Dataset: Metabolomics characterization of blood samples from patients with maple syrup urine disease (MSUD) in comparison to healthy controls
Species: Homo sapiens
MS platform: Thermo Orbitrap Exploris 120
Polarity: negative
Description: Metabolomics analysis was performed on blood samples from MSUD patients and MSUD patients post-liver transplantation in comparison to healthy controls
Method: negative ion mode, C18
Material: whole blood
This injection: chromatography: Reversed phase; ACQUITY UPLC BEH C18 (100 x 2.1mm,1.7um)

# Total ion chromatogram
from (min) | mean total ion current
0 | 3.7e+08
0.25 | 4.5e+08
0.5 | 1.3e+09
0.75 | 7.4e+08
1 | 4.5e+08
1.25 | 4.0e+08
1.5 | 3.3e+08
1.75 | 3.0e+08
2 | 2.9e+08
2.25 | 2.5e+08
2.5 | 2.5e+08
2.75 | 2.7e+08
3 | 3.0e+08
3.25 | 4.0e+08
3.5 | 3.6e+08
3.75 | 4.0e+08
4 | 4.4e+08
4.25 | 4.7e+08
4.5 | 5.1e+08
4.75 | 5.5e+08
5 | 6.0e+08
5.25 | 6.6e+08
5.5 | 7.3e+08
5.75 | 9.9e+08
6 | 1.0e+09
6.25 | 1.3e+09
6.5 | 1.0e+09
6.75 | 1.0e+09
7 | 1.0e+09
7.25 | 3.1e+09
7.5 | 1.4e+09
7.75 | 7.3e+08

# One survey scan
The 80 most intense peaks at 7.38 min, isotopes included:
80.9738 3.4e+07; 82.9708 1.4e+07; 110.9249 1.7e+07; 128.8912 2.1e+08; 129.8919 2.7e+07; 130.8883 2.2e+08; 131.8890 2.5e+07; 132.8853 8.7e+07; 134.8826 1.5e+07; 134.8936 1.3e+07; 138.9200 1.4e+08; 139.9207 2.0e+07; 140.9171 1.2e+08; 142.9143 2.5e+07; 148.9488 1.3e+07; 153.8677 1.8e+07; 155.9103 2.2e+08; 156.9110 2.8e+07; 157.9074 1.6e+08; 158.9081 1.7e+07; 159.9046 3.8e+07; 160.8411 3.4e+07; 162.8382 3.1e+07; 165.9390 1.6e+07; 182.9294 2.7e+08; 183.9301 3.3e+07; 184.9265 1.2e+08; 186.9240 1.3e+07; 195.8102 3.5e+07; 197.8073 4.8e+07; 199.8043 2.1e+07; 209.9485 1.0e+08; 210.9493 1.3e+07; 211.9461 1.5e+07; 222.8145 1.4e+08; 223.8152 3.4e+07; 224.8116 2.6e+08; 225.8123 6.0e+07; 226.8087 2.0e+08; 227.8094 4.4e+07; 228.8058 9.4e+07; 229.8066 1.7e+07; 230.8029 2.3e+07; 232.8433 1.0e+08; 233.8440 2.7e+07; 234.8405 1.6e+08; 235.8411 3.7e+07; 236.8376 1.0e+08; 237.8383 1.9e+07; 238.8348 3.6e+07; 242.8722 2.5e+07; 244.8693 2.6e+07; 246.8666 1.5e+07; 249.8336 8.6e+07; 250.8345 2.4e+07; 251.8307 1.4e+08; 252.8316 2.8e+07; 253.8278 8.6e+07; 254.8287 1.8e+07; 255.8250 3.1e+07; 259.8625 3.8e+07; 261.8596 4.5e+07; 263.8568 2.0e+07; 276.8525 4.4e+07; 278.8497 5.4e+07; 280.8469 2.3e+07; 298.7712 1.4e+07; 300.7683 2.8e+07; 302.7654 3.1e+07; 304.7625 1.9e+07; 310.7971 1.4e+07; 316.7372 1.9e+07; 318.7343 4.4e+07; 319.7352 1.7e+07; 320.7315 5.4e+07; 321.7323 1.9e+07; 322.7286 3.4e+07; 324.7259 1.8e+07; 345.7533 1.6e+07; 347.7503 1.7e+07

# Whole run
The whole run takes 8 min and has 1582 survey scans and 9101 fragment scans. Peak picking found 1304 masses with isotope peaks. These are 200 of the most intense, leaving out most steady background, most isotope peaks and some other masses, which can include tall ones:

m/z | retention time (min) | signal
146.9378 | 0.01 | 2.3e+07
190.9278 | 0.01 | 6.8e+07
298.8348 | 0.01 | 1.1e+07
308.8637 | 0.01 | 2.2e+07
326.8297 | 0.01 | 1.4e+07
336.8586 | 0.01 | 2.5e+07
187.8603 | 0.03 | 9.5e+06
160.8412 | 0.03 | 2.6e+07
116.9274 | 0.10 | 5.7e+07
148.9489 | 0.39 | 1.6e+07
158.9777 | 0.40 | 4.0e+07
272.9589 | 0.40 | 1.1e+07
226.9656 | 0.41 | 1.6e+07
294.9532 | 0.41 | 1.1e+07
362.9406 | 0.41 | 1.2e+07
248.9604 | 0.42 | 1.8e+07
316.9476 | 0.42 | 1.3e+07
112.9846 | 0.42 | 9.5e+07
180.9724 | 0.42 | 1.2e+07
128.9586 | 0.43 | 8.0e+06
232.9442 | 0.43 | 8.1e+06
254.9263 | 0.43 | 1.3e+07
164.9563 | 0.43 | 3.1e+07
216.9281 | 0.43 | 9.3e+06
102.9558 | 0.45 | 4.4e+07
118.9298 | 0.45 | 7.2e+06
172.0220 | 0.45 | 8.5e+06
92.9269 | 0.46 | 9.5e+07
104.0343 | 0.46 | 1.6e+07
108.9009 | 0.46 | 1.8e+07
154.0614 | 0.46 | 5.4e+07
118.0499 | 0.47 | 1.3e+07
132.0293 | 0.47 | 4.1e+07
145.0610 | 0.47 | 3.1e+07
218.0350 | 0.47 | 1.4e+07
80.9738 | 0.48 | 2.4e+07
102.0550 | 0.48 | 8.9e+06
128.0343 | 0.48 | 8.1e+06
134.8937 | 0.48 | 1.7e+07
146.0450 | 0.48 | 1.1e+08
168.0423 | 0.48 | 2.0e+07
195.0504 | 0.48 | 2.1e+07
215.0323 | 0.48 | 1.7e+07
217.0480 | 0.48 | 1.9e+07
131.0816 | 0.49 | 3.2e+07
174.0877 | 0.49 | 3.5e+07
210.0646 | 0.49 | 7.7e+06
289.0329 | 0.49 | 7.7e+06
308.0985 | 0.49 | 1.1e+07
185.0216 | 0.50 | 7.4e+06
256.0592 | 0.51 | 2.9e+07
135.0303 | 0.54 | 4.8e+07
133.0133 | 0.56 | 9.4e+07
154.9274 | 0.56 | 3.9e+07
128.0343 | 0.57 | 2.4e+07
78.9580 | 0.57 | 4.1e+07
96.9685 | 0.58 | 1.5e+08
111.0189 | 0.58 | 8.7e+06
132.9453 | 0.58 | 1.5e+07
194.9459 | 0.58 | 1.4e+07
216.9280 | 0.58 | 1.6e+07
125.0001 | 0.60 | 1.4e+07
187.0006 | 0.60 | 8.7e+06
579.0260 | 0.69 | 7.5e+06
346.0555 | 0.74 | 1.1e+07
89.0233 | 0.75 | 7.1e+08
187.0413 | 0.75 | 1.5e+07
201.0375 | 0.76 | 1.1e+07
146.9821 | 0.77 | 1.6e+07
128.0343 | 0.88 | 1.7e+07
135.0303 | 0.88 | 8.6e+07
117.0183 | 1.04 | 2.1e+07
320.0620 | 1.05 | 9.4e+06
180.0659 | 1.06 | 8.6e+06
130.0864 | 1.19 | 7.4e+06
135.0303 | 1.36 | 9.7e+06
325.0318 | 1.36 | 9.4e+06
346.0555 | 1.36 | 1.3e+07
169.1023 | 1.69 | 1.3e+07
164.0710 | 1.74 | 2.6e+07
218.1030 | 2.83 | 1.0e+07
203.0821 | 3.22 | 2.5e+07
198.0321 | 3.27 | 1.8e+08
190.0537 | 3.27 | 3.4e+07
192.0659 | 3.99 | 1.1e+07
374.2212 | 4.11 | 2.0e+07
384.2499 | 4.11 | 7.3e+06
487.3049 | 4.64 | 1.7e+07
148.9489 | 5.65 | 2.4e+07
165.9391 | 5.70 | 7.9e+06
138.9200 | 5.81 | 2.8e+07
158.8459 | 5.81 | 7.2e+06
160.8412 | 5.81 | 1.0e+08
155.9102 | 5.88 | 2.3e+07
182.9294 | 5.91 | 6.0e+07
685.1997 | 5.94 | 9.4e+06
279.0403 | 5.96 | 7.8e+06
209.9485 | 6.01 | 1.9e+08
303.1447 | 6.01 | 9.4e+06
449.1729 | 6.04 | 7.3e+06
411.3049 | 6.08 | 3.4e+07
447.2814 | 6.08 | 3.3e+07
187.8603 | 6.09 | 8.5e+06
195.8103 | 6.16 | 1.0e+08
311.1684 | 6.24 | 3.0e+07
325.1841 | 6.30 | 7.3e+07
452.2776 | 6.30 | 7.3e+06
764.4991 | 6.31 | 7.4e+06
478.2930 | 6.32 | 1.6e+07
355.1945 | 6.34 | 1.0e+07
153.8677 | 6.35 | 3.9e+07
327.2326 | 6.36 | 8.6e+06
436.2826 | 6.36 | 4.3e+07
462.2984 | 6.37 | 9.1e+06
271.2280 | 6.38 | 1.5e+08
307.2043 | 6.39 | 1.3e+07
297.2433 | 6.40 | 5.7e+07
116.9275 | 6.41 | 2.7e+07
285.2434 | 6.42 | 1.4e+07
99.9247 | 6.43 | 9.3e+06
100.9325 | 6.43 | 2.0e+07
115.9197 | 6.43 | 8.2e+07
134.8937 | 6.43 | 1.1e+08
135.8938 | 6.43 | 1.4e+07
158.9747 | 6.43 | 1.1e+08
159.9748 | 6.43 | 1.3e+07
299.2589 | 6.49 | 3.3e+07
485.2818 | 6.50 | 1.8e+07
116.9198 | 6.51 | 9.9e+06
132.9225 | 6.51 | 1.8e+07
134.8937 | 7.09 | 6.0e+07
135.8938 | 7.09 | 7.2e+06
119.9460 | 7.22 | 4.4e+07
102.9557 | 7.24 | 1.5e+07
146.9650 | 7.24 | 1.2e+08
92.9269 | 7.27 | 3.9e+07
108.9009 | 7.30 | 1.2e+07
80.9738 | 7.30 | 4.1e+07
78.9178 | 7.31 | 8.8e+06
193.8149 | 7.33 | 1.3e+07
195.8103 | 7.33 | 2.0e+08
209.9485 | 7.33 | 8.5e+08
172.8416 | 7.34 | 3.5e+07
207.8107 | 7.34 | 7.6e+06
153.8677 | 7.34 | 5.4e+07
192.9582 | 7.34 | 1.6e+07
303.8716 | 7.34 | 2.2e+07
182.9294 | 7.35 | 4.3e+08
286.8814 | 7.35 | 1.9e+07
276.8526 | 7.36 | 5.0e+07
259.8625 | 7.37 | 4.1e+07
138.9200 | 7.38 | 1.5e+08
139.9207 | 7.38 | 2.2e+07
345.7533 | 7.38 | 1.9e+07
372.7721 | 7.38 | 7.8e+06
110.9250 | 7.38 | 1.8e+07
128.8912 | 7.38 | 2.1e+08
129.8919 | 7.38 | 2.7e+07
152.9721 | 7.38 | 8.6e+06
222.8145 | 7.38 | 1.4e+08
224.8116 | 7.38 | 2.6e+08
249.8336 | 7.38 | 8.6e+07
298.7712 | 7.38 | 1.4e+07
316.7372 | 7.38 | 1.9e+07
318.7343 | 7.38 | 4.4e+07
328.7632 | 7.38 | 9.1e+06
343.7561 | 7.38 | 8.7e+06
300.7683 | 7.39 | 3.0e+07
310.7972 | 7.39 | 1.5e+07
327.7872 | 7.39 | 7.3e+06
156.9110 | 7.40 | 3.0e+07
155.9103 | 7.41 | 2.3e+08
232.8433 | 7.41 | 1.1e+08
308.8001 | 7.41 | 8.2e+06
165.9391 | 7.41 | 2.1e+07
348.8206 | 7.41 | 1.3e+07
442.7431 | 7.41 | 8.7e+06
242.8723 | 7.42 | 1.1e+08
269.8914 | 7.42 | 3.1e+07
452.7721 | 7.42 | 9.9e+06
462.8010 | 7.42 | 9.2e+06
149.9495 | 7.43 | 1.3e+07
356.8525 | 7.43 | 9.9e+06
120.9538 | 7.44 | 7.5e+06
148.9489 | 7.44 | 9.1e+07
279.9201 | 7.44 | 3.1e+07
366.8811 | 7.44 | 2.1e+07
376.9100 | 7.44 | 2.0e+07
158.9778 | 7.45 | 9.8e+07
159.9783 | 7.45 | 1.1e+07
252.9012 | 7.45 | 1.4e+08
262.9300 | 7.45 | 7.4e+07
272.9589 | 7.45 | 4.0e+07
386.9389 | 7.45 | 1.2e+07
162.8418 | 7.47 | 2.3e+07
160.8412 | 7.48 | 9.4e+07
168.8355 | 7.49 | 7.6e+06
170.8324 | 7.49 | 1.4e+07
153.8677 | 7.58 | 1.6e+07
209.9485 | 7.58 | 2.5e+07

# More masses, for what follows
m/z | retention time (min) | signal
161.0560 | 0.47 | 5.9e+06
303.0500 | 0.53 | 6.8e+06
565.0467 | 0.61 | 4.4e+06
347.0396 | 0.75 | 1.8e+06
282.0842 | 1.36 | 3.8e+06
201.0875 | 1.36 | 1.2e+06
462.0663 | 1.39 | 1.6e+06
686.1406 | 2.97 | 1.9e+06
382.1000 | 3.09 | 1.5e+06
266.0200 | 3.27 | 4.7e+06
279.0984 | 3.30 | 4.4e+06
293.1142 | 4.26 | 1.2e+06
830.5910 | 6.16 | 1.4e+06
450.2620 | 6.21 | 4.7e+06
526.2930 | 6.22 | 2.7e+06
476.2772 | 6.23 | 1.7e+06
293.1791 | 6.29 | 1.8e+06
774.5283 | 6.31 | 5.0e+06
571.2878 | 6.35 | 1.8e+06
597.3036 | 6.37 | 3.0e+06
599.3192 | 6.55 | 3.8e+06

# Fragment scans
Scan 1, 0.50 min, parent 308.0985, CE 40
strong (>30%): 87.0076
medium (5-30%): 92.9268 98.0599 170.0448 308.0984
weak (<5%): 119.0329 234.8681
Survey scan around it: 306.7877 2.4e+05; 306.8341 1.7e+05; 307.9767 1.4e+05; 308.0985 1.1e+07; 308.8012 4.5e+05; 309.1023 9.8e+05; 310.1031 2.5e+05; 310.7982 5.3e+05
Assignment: N-acetylneuraminate, C11H19NO9, [M-H]-, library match (level 2). SMILES CC(=O)NC1C(O)CC(O)(C(=O)O)OC1C(O)C(O)CO The isomer Aceneuramic acid (CC(=O)NC(C(O)CC(=O)C(=O)O)C(O)C(O)C(O)CO) fits about as well.
Peak assignments: 87.0076 = C3H3O3- | 98.0599 = C5H8NO- | 170.0448 = C7H8NO4- | 308.0984 = precursor

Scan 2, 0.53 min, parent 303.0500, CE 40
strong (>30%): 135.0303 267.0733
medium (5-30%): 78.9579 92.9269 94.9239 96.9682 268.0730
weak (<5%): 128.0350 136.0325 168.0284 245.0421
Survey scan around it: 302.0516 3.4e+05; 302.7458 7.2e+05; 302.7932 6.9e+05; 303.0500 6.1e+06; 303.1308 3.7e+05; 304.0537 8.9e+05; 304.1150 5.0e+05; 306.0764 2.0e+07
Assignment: Tentatively Inosine, O=c1nc[nH]c2c1ncn2C1OC(CO)C(O)C1O (C10H12N4O5, [M+Cl]-).

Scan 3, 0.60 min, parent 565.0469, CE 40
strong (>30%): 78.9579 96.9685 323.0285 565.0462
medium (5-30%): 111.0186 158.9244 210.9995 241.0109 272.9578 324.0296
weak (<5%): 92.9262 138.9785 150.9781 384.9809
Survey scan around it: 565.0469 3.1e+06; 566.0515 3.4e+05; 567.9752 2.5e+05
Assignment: Neutral formula C15H24N2O17P2 ([M-H]-); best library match Uridine diphosphate glucose, SMILES O=c1nc(O)ccn1C1OC(COP(=O)(O)OP(=O)(O)OC2OC(CO)C(O)C(O)C2O)C(O)C1O. Isomers are not excluded.
Peak assignments: 78.9579 = O3P- | 96.9685 = H2O4P- | 111.0186 = C4H3N2O2- | 138.9785 = C2H4O5P- | 150.9781 = C3H4O5P- | 210.9995 = C5H8O7P- | 241.0109 = C6H10O8P- | 323.0285 = C7H17O10P2- | 384.9809 = C9H11N2O11P2- | 565.0462 = precursor

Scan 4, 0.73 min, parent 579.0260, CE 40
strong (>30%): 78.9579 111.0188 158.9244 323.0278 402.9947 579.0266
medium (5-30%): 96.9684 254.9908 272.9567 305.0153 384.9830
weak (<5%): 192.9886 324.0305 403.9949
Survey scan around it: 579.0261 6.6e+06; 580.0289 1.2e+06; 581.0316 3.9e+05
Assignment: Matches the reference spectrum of Uridine 5'-diphosphoglucuronic acid. Formula C15H22N2O18P2, ion [M-H]-, structure O=C(O)C1OC(OP(=O)(O)OP(=O)(O)OCC2OC(n3ccc(=O)[nH]c3=O)C(O)C2O)C(O)C(O)C1O. Regioisomers cannot be ruled out by MS2.
Peak assignments: 78.9579 = O3P- | 96.9684 = H2O4P- | 111.0188 = C4H3N2O2- | 192.9886 = C5H6O6P- | 305.0153 = C9H10N2O8P- | 323.0278 = C7H17O10P2- | 402.9947 = C14H13O10P2- | 579.0266 = precursor

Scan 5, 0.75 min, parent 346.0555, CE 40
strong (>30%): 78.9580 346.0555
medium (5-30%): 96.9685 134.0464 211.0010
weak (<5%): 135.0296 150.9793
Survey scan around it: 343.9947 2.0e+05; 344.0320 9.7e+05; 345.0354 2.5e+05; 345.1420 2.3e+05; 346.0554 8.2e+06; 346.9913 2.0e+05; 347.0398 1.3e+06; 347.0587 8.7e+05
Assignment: [M-H]-, C10H14N5O7P, Nc1ncnc2c1ncn2C1OC(COP(=O)(O)O)C(O)C1O, adenosine 5'-monophosphate [level 2] The isomer 3'-AMP (Nc1ncnc2c1ncn2C1OC(CO)C(OP(=O)(O)O)C1O) fits about as well.
Peak assignments: 78.9580 = O3P- | 96.9685 = H2O4P- | 134.0464 = C5H4N5- | 150.9793 = C3H4O5P- | 211.0010 = C6H4N4O3P- | 346.0555 = precursor

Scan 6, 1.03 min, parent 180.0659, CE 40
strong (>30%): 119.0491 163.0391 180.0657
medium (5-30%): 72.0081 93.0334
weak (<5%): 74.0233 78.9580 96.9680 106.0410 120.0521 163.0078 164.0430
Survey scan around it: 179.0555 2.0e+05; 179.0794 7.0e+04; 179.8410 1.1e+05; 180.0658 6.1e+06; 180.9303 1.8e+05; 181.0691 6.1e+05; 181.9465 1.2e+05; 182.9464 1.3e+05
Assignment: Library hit: Tyrosine; C9H11NO3; [M-H]-; OC(=O)C(N)Cc1ccc(O)cc1.
Peak assignments: 72.0081 = C2H2NO2- | 74.0233 = C2H4NO2- glycinate | 93.0334 = C6H5O- (*c1ccc(O)cc1) | 119.0491 = C8H7O- (loss of CH3NO2) | 163.0391 = C9H7O3- (loss of NH3) | 180.0657 = precursor

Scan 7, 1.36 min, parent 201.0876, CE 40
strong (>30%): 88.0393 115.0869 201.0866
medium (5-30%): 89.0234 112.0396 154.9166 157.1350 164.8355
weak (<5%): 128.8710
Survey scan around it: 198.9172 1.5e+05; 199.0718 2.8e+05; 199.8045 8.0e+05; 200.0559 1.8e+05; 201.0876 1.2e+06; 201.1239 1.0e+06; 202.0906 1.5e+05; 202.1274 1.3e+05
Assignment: [M-H]- of C8H14N2O4; a weak lead is 2-[[(2S)-2-acetamidopropanoyl]amino]propanoic acid, CC(=O)NC(C)C(=O)NC(C)C(=O)O or something close to it.
Peak assignments: 88.0393 = C3H6NO2- | 89.0234 = C3H5O3- | 112.0396 = C5H6NO2- (loss of C3H7NO2) | 115.0869 = C5H11N2O- (loss of C3H2O3) | 201.0866 = precursor

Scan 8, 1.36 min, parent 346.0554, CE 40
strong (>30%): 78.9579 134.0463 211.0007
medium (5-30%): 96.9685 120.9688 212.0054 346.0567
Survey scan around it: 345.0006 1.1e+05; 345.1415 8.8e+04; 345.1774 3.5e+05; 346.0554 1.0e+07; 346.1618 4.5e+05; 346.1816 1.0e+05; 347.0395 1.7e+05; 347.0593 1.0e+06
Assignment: C10H14N5O7P, seen as [M-H]-. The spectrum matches 3'-AMP, Nc1ncnc2c1ncn2C1OC(CO)C(OP(=O)(O)O)C1O (MSI level 2).
Peak assignments: 78.9579 = O3P- metaphosphate | 96.9685 = H2O4P- dihydrogen phosphate | 120.9688 = C2H2O4P- | 134.0463 = C5H4N5- deprotonated adenine | 211.0007 = C6H4N4O3P- | 346.0567 = precursor

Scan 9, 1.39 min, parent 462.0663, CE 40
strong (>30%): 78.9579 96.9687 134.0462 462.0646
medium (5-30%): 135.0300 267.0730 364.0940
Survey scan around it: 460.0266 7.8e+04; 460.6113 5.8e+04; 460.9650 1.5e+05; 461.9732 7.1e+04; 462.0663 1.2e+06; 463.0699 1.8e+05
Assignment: N(6)-(1,2-dicarboxyethyl)-AMP, O=C(O)CC(Nc1ncnc2c1ncn2C1OC(COP(=O)(O)O)C(O)C1O)C(=O)O; C14H18N5O11P, [M-H]-. No standard was run. Class: Purine nucleotides.
Ranked candidates for C14H18N5O11P [M-H]-: N(6)-(1,2-dicarboxyethyl)-AMP, O=C(O)CC(Nc1ncnc2c1ncn2C1OC(COP(=O)(O)O)C(O)C1O)C(=O)O, p=90% | not listed, p=10%
Peak assignments: 78.9579 = O3P- metaphosphate | 96.9687 = H2O4P- dihydrogen phosphate | 134.0462 = C5H4N5- deprotonated adenine | 135.0300 = C5H3N4O- | 462.0646 = precursor

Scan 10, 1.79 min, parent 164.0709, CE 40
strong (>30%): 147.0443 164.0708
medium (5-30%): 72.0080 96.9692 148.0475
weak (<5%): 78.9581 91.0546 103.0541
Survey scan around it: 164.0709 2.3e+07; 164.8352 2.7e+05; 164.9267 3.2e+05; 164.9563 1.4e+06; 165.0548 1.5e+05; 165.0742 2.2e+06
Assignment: Level 2: Phenylalanine | C9H11NO2 | [M-H]- | c1ccccc1CC(N)C(=O)O.
Peak assignments: 72.0080 = C2H2NO2- (loss of C7H8) | 91.0546 = C7H7- (*Cc1ccccc1) | 147.0443 = C9H7O2- (loss of NH3) | 164.0708 = precursor

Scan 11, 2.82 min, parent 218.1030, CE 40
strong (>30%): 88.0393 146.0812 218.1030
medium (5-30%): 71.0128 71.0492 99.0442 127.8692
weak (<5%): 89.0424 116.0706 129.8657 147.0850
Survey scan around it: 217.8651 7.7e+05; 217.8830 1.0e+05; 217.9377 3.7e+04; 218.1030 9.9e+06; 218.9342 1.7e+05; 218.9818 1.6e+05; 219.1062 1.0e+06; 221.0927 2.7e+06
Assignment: C9H17NO5, seen as [M-H]-. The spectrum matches pantothenic acid, CC(C)(CO)C(O)C(=O)NCCC(=O)O (MSI level 2).
Peak assignments: 71.0128 = C3H3O2- | 71.0492 = C4H7O- (*C(C)(C)CO) | 88.0393 = C3H6NO2- | 99.0442 = C5H7O2- | 116.0706 = C5H10NO2- | 146.0812 = C6H12NO3- (*NC(=O)C(O)C(C)(C)CO) | 218.1030 = precursor

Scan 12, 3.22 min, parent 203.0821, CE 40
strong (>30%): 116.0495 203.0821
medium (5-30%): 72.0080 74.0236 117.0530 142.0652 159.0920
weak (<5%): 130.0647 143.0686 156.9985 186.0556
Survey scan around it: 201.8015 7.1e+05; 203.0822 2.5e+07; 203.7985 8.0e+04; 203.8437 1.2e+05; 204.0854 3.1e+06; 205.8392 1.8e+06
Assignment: [M-H]- of Tryptophan (C11H12N2O2); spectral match. NC(Cc1c[nH]c2ccccc12)C(=O)O.
Peak assignments: 72.0080 = C2H2NO2- | 74.0236 = C2H4NO2- glycinate | 116.0495 = C8H6N- (*c1c[nH]c2ccccc12) | 130.0647 = C9H8N- (*Cc1c[nH]c2ccccc12) | 142.0652 = C10H8N- (loss of CH3NO2) | 159.0920 = C10H11N2- (loss of CO2) | 186.0556 = C11H8NO2- (loss of NH3) | 203.0821 = precursor

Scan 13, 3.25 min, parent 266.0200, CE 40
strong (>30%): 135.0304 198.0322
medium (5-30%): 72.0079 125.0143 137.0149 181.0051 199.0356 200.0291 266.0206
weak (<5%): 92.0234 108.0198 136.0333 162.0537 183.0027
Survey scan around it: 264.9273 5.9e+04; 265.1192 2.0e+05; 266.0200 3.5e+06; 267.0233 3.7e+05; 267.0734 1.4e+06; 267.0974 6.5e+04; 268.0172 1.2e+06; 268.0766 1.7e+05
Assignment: Tentatively 2-Chloro-phenylalanine, NC(Cc1ccccc1Cl)C(=O)O (C9H10ClNO2, [M-H+HCOONa]-). Another ion of the same compound would help confirm this.
Peak assignments: 72.0079 = C2H2NO2- | 137.0149 = C8H6Cl- | 181.0051 = C9H6ClO2- (loss of CH4NNaO2) | 198.0322 = C9H9ClNO2- (loss of CHNaO2) | 266.0206 = precursor

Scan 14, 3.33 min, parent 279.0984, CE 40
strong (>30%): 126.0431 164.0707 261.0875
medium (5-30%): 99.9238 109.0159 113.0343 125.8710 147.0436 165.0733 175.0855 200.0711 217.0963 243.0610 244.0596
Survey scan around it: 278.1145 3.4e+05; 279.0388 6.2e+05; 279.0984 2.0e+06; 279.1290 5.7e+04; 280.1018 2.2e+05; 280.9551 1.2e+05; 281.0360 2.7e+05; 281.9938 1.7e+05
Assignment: [M-H]- of Asp-Phe (C13H16N2O5); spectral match. NC(CC(=O)O)C(=O)NC(Cc1ccccc1)C(=O)O.
Peak assignments: 109.0159 = C5H3NO2-• | 113.0343 = C4H5N2O2- | 126.0431 = C5H6N2O2-• | 147.0436 = C9H7O2- (*C(Cc1ccccc1)C(=O)O) | 164.0707 = C9H10NO2- (*NC(Cc1ccccc1)C(=O)O) | 175.0855 = C10H11N2O- | 200.0711 = C12H10NO2- (loss of CH5NO3) | 217.0963 = C12H13N2O2- (loss of CH2O3) | 244.0596 = C13H10NO4- (loss of H2O + NH3)

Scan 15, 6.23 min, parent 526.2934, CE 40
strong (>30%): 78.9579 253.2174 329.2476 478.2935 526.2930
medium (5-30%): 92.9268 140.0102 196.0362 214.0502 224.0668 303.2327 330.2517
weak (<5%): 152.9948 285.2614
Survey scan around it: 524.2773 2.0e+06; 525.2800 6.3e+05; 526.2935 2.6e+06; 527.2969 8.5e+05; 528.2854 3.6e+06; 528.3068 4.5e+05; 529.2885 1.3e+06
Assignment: Lipid: LPE 22:5 (C27H46NO7P, [M-H]-).
Peak assignments: 78.9579 = O3P- | 140.0102 = C2H7NO4P- | 196.0362 = C5H11NO5P- | 214.0502 = C12H8NO3- | 224.0668 = C7H15NO5P- | 329.2476 = C22H33O2- | 526.2930 = precursor

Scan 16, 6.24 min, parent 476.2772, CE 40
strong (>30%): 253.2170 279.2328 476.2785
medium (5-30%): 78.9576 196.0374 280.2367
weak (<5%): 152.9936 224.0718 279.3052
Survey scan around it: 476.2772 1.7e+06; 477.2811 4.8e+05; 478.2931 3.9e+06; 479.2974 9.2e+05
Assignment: LPE 18:2, C23H44NO7P, [M-H]-; lysophosphatidylethanolamine by its class-specific fragments.
Peak assignments: 78.9576 = O3P- | 196.0374 = C5H11NO5P- | 476.2785 = precursor

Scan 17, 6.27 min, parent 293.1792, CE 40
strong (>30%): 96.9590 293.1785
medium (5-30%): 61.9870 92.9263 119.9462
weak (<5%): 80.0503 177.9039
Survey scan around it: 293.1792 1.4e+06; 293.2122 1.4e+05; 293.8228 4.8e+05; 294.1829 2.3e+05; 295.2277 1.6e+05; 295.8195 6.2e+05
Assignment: [M-H]- of C14H30O4S; a weak lead is sodium-tetradecyl-sulfate, CCCCC(CC)CCC(CC(C)C)OS(=O)(=O)O or something close to it.
Peak assignments: 96.9590 = HO4S- | 293.1785 = precursor

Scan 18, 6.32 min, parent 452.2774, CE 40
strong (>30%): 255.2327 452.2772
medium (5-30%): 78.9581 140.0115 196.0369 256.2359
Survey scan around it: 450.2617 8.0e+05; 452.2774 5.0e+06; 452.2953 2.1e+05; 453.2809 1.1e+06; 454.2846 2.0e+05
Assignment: LPE 16:0, C21H44NO7P, [M-H]-; lysophosphatidylethanolamine by its class-specific fragments.
Peak assignments: 78.9581 = O3P- | 140.0115 = C2H7NO4P- | 196.0369 = C5H11NO5P- | 452.2772 = precursor

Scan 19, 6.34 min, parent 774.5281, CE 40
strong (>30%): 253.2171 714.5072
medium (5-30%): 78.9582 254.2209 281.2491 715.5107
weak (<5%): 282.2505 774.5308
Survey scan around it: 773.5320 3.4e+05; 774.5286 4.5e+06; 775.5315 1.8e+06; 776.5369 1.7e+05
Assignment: [M+HCOO]- of PC 16:1_16:1, C40H76NO8P (rule-based lipid annotation).
Peak assignments: 78.9582 = O3P- | 774.5308 = precursor

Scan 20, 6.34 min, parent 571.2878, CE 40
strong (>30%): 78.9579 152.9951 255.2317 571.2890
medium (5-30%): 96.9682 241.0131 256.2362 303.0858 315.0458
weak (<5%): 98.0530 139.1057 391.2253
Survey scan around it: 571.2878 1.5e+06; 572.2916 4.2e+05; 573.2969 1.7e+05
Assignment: [M-H]- of LPI 16:0, C25H49O12P; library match, given at the level the spectrum supports.
Peak assignments: 78.9579 = O3P- | 96.9682 = H2O4P- | 152.9951 = C3H6O5P- | 255.2317 = C16H31O2- | 315.0458 = C9H16O10P- | 571.2890 = precursor

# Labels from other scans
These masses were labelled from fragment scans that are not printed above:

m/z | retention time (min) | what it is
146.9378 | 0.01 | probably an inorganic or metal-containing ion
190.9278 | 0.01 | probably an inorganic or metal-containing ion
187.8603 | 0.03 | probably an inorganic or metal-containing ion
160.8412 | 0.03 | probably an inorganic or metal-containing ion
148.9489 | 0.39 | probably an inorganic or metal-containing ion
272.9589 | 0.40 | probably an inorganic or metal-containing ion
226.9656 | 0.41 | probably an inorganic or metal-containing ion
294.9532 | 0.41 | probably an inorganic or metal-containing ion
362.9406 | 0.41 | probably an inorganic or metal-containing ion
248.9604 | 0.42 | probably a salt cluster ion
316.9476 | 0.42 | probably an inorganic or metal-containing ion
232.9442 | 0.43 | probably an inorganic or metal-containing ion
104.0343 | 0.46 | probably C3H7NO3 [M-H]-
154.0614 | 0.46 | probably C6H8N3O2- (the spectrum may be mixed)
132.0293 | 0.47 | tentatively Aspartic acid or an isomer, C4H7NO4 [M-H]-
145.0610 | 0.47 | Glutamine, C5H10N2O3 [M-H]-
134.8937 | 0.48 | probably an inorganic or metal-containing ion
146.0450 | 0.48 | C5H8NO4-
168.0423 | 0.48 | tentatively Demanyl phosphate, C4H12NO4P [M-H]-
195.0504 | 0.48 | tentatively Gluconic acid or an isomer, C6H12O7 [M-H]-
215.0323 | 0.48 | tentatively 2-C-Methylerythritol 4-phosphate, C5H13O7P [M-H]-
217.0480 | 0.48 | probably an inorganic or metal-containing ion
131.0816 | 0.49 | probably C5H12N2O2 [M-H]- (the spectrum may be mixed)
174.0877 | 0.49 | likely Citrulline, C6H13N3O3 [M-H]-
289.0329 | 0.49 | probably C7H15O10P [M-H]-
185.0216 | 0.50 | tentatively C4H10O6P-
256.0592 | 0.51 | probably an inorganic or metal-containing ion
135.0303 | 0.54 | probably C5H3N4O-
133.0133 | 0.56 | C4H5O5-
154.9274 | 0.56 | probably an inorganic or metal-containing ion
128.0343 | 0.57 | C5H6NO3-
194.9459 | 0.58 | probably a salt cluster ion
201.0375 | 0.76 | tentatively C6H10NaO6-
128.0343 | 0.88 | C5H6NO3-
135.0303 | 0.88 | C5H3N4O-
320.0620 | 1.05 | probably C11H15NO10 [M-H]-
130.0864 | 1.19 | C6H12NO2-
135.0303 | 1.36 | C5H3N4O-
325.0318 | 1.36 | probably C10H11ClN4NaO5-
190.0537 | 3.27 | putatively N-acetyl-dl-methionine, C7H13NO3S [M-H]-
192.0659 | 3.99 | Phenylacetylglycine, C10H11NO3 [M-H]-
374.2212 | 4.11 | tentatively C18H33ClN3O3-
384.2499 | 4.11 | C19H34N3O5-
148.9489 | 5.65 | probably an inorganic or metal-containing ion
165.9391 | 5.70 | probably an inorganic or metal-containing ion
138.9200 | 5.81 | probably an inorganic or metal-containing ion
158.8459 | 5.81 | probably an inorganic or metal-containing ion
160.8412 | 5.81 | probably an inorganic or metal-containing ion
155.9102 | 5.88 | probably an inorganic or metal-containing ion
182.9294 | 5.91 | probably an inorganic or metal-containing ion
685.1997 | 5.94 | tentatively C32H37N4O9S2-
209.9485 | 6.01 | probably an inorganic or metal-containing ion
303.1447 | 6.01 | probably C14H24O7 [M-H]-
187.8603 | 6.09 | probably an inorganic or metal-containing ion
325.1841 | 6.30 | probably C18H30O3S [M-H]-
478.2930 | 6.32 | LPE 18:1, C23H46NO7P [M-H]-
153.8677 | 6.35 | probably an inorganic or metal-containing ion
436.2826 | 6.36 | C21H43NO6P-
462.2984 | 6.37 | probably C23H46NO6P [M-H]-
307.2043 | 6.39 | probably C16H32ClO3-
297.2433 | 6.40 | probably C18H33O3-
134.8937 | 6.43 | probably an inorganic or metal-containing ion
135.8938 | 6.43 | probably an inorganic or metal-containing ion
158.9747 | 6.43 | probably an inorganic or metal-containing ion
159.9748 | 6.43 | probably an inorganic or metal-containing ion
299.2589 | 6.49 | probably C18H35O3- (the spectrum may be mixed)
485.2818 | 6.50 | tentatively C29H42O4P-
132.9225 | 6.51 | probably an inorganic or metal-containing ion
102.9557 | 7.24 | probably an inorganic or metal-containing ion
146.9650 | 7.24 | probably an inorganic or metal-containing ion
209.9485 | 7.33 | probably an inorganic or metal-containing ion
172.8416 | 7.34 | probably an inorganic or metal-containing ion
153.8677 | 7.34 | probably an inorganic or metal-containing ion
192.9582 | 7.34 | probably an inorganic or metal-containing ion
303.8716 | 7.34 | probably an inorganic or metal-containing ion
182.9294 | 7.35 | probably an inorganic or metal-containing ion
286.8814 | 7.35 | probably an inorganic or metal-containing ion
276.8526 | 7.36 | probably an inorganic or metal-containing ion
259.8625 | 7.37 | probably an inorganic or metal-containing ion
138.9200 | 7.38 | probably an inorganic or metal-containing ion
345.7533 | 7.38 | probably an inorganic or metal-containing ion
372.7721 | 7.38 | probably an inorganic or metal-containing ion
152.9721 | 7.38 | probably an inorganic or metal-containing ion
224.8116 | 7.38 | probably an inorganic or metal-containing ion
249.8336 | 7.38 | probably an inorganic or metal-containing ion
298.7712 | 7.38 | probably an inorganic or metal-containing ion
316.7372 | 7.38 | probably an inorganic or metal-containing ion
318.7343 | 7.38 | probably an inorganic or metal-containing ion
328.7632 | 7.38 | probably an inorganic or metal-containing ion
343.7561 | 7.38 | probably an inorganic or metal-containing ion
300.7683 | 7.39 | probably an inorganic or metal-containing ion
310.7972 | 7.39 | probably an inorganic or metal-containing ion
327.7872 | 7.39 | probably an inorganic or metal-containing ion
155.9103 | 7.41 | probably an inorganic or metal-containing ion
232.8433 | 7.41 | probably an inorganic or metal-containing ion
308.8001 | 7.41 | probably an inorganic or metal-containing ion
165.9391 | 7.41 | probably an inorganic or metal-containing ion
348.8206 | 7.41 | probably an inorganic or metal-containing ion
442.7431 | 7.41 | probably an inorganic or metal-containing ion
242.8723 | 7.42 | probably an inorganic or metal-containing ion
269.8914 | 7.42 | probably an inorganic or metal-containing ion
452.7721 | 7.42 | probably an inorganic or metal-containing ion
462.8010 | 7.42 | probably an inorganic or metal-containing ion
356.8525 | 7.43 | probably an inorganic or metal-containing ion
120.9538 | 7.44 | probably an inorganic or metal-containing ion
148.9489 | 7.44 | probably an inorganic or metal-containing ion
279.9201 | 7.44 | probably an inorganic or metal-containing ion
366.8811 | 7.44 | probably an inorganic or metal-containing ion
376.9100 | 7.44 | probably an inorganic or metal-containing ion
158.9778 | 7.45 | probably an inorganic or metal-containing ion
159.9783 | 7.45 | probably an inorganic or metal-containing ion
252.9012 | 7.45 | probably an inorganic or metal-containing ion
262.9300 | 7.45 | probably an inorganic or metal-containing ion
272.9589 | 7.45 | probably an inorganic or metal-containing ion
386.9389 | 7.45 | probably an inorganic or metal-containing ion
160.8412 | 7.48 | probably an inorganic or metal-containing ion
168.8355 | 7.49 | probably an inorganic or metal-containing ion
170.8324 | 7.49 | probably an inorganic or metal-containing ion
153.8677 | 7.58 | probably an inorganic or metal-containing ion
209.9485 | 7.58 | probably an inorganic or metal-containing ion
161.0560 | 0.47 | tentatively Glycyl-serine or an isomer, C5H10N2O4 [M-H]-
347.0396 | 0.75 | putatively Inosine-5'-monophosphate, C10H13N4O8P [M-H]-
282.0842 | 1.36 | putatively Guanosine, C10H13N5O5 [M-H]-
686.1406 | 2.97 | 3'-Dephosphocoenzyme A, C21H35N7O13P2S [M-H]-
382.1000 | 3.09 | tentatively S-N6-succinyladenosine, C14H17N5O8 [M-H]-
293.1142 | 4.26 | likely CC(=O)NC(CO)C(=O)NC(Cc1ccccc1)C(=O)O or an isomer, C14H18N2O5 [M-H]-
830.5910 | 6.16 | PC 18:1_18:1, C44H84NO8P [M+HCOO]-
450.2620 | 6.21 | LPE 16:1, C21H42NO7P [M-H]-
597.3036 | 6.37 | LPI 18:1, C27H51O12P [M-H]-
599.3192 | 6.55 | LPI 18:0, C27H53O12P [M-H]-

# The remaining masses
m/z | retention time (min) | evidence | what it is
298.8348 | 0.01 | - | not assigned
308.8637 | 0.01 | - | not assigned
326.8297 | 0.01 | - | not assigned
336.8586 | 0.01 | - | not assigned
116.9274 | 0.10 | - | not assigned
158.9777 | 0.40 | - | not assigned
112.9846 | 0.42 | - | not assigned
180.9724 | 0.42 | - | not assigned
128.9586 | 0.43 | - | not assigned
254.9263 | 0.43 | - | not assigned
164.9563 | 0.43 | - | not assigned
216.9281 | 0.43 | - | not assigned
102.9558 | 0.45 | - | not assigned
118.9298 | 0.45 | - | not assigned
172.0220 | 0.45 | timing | probably [M-H+HCOONa]- of the molecule that gives 104.0343 (C3H7NO3)
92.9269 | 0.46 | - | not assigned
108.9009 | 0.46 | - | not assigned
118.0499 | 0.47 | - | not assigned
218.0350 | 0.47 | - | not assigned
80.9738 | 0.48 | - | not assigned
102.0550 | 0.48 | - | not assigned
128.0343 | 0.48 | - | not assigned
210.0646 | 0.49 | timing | probably [M+Cl]- of the molecule that gives 174.0877 (likely Citrulline)
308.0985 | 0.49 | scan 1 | putatively N-acetylneuraminate or an isomer, C11H19NO9 [M-H]-
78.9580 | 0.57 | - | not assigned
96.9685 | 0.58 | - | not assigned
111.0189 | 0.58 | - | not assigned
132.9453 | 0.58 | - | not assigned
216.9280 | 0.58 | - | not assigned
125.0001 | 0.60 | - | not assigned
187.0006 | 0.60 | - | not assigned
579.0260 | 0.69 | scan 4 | putatively Uridine 5'-diphosphoglucuronic acid or an isomer, C15H22N2O18P2 [M-H]-
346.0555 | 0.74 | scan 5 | putatively adenosine 5'-monophosphate or an isomer, C10H14N5O7P [M-H]-
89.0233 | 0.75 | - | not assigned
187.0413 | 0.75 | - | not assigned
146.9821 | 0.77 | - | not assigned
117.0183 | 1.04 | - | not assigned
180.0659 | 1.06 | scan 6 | putatively Tyrosine, C9H11NO3 [M-H]-
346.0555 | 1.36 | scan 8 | putatively 3'-AMP, C10H14N5O7P [M-H]-
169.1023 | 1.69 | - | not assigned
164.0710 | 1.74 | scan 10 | putatively Phenylalanine, C9H11NO2 [M-H]-
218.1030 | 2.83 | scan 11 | putatively pantothenic acid, C9H17NO5 [M-H]-
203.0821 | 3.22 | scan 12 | putatively Tryptophan, C11H12N2O2 [M-H]-
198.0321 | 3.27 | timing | probably [M-H]- of the molecule that gives 266.0200 (tentatively 2-Chloro-phenylalanine), often an added standard
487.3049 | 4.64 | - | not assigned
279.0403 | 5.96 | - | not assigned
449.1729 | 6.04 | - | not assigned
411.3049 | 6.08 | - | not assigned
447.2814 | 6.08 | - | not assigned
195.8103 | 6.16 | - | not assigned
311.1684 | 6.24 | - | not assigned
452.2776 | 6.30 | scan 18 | LPE 16:0, C21H44NO7P [M-H]-
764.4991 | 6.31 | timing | probably [M+Cl]- of the molecule that gives 774.5283 (PC 16:1_16:1)
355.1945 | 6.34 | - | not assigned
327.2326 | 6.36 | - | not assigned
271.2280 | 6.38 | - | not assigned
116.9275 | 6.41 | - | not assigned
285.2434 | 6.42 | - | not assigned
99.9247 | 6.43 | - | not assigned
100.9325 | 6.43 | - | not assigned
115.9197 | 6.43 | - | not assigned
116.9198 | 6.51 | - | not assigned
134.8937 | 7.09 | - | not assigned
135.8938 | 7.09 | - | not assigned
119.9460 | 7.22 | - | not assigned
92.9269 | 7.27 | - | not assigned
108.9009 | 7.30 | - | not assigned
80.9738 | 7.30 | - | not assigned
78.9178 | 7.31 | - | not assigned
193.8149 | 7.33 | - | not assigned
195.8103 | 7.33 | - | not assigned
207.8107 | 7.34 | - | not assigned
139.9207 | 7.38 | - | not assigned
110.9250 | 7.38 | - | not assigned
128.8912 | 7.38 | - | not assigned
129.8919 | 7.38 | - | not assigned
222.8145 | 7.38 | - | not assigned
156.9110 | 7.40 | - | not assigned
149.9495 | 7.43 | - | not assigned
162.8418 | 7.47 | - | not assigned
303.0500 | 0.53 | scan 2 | tentatively Inosine, C10H12N4O5 [M+Cl]-
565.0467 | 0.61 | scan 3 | putatively Uridine diphosphate glucose or an isomer, C15H24N2O17P2 [M-H]-
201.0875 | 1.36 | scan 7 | tentatively 2-[[(2S)-2-acetamidopropanoyl]amino]propanoic acid or an isomer, C8H14N2O4 [M-H]-
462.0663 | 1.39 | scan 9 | N(6)-(1,2-dicarboxyethyl)-AMP, C14H18N5O11P [M-H]-
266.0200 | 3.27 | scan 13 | tentatively 2-Chloro-phenylalanine, C9H10ClNO2 [M-H+HCOONa]-, often an added standard
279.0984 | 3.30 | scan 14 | putatively Asp-Phe, C13H16N2O5 [M-H]-
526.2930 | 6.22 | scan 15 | LPE 22:5, C27H46NO7P [M-H]-
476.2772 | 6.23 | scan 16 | LPE 18:2, C23H44NO7P [M-H]-
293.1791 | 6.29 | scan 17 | tentatively sodium-tetradecyl-sulfate or an isomer, C14H30O4S [M-H]-, usually a lab contaminant
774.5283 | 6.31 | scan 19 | PC 16:1_16:1, C40H76NO8P [M+HCOO]-
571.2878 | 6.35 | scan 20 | putatively LPI 16:0, C25H49O12P [M-H]-

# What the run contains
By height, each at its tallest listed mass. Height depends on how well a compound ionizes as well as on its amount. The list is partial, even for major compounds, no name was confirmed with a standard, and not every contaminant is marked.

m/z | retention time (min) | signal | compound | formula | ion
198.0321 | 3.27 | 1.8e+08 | tentatively 2-Chloro-phenylalanine, often an added standard | C9H10ClNO2 | probably [M-H]-
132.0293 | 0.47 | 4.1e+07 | tentatively Aspartic acid or an isomer | C4H7NO4 | [M-H]-
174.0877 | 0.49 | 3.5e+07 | likely Citrulline | C6H13N3O3 | [M-H]-
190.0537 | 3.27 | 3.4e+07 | putatively N-acetyl-dl-methionine | C7H13NO3S | [M-H]-
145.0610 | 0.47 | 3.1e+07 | Glutamine | C5H10N2O3 | [M-H]-
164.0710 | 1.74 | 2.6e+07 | putatively Phenylalanine | C9H11NO2 | [M-H]-
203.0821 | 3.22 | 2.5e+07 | putatively Tryptophan | C11H12N2O2 | [M-H]-
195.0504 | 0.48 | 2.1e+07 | tentatively Gluconic acid or an isomer | C6H12O7 | [M-H]-
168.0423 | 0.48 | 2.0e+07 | tentatively Demanyl phosphate | C4H12NO4P | [M-H]-
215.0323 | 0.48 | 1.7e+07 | tentatively 2-C-Methylerythritol 4-phosphate | C5H13O7P | [M-H]-
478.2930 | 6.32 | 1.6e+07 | LPE 18:1 | C23H46NO7P | [M-H]-
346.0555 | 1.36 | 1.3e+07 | putatively 3'-AMP | C10H14N5O7P | [M-H]-
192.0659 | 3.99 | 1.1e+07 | Phenylacetylglycine | C10H11NO3 | [M-H]-
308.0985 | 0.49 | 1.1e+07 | putatively N-acetylneuraminate or an isomer | C11H19NO9 | [M-H]-
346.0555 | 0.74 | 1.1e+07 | putatively adenosine 5'-monophosphate or an isomer | C10H14N5O7P | [M-H]-
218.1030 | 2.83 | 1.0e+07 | putatively pantothenic acid | C9H17NO5 | [M-H]-
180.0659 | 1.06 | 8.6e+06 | putatively Tyrosine | C9H11NO3 | [M-H]-
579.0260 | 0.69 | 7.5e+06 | putatively Uridine 5'-diphosphoglucuronic acid or an isomer | C15H22N2O18P2 | [M-H]-
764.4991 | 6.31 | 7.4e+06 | PC 16:1_16:1 | C40H76NO8P | probably [M+Cl]-
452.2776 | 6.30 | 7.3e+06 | LPE 16:0 | C21H44NO7P | [M-H]-
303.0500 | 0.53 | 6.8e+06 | tentatively Inosine | C10H12N4O5 | [M+Cl]-
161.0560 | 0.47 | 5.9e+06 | tentatively Glycyl-serine or an isomer | C5H10N2O4 | [M-H]-
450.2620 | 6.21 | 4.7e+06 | LPE 16:1 | C21H42NO7P | [M-H]-
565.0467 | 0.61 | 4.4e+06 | putatively Uridine diphosphate glucose or an isomer | C15H24N2O17P2 | [M-H]-
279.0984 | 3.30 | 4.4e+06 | putatively Asp-Phe | C13H16N2O5 | [M-H]-
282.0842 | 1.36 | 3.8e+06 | putatively Guanosine | C10H13N5O5 | [M-H]-
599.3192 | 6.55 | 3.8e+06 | LPI 18:0 | C27H53O12P | [M-H]-
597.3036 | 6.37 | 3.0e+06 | LPI 18:1 | C27H51O12P | [M-H]-
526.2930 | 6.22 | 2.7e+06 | LPE 22:5 | C27H46NO7P | [M-H]-
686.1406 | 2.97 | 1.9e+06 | 3'-Dephosphocoenzyme A | C21H35N7O13P2S | [M-H]-
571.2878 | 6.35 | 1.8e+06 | putatively LPI 16:0 | C25H49O12P | [M-H]-
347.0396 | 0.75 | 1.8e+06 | putatively Inosine-5'-monophosphate | C10H13N4O8P | [M-H]-
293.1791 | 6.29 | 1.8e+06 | tentatively sodium-tetradecyl-sulfate or an isomer, usually a lab contaminant | C14H30O4S | [M-H]-
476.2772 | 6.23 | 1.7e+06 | LPE 18:2 | C23H44NO7P | [M-H]-
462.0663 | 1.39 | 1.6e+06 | N(6)-(1,2-dicarboxyethyl)-AMP | C14H18N5O11P | [M-H]-
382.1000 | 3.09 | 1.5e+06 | tentatively S-N6-succinyladenosine | C14H17N5O8 | [M-H]-
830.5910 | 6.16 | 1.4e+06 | PC 18:1_18:1 | C44H84NO8P | [M+HCOO]-
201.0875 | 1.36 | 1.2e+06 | tentatively 2-[[(2S)-2-acetamidopropanoyl]amino]propanoic acid or an isomer | C8H14N2O4 | [M-H]-
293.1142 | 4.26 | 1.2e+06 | likely CC(=O)NC(CO)C(=O)NC(Cc1ccccc1)C(=O)O or an isomer | C14H18N2O5 | [M-H]-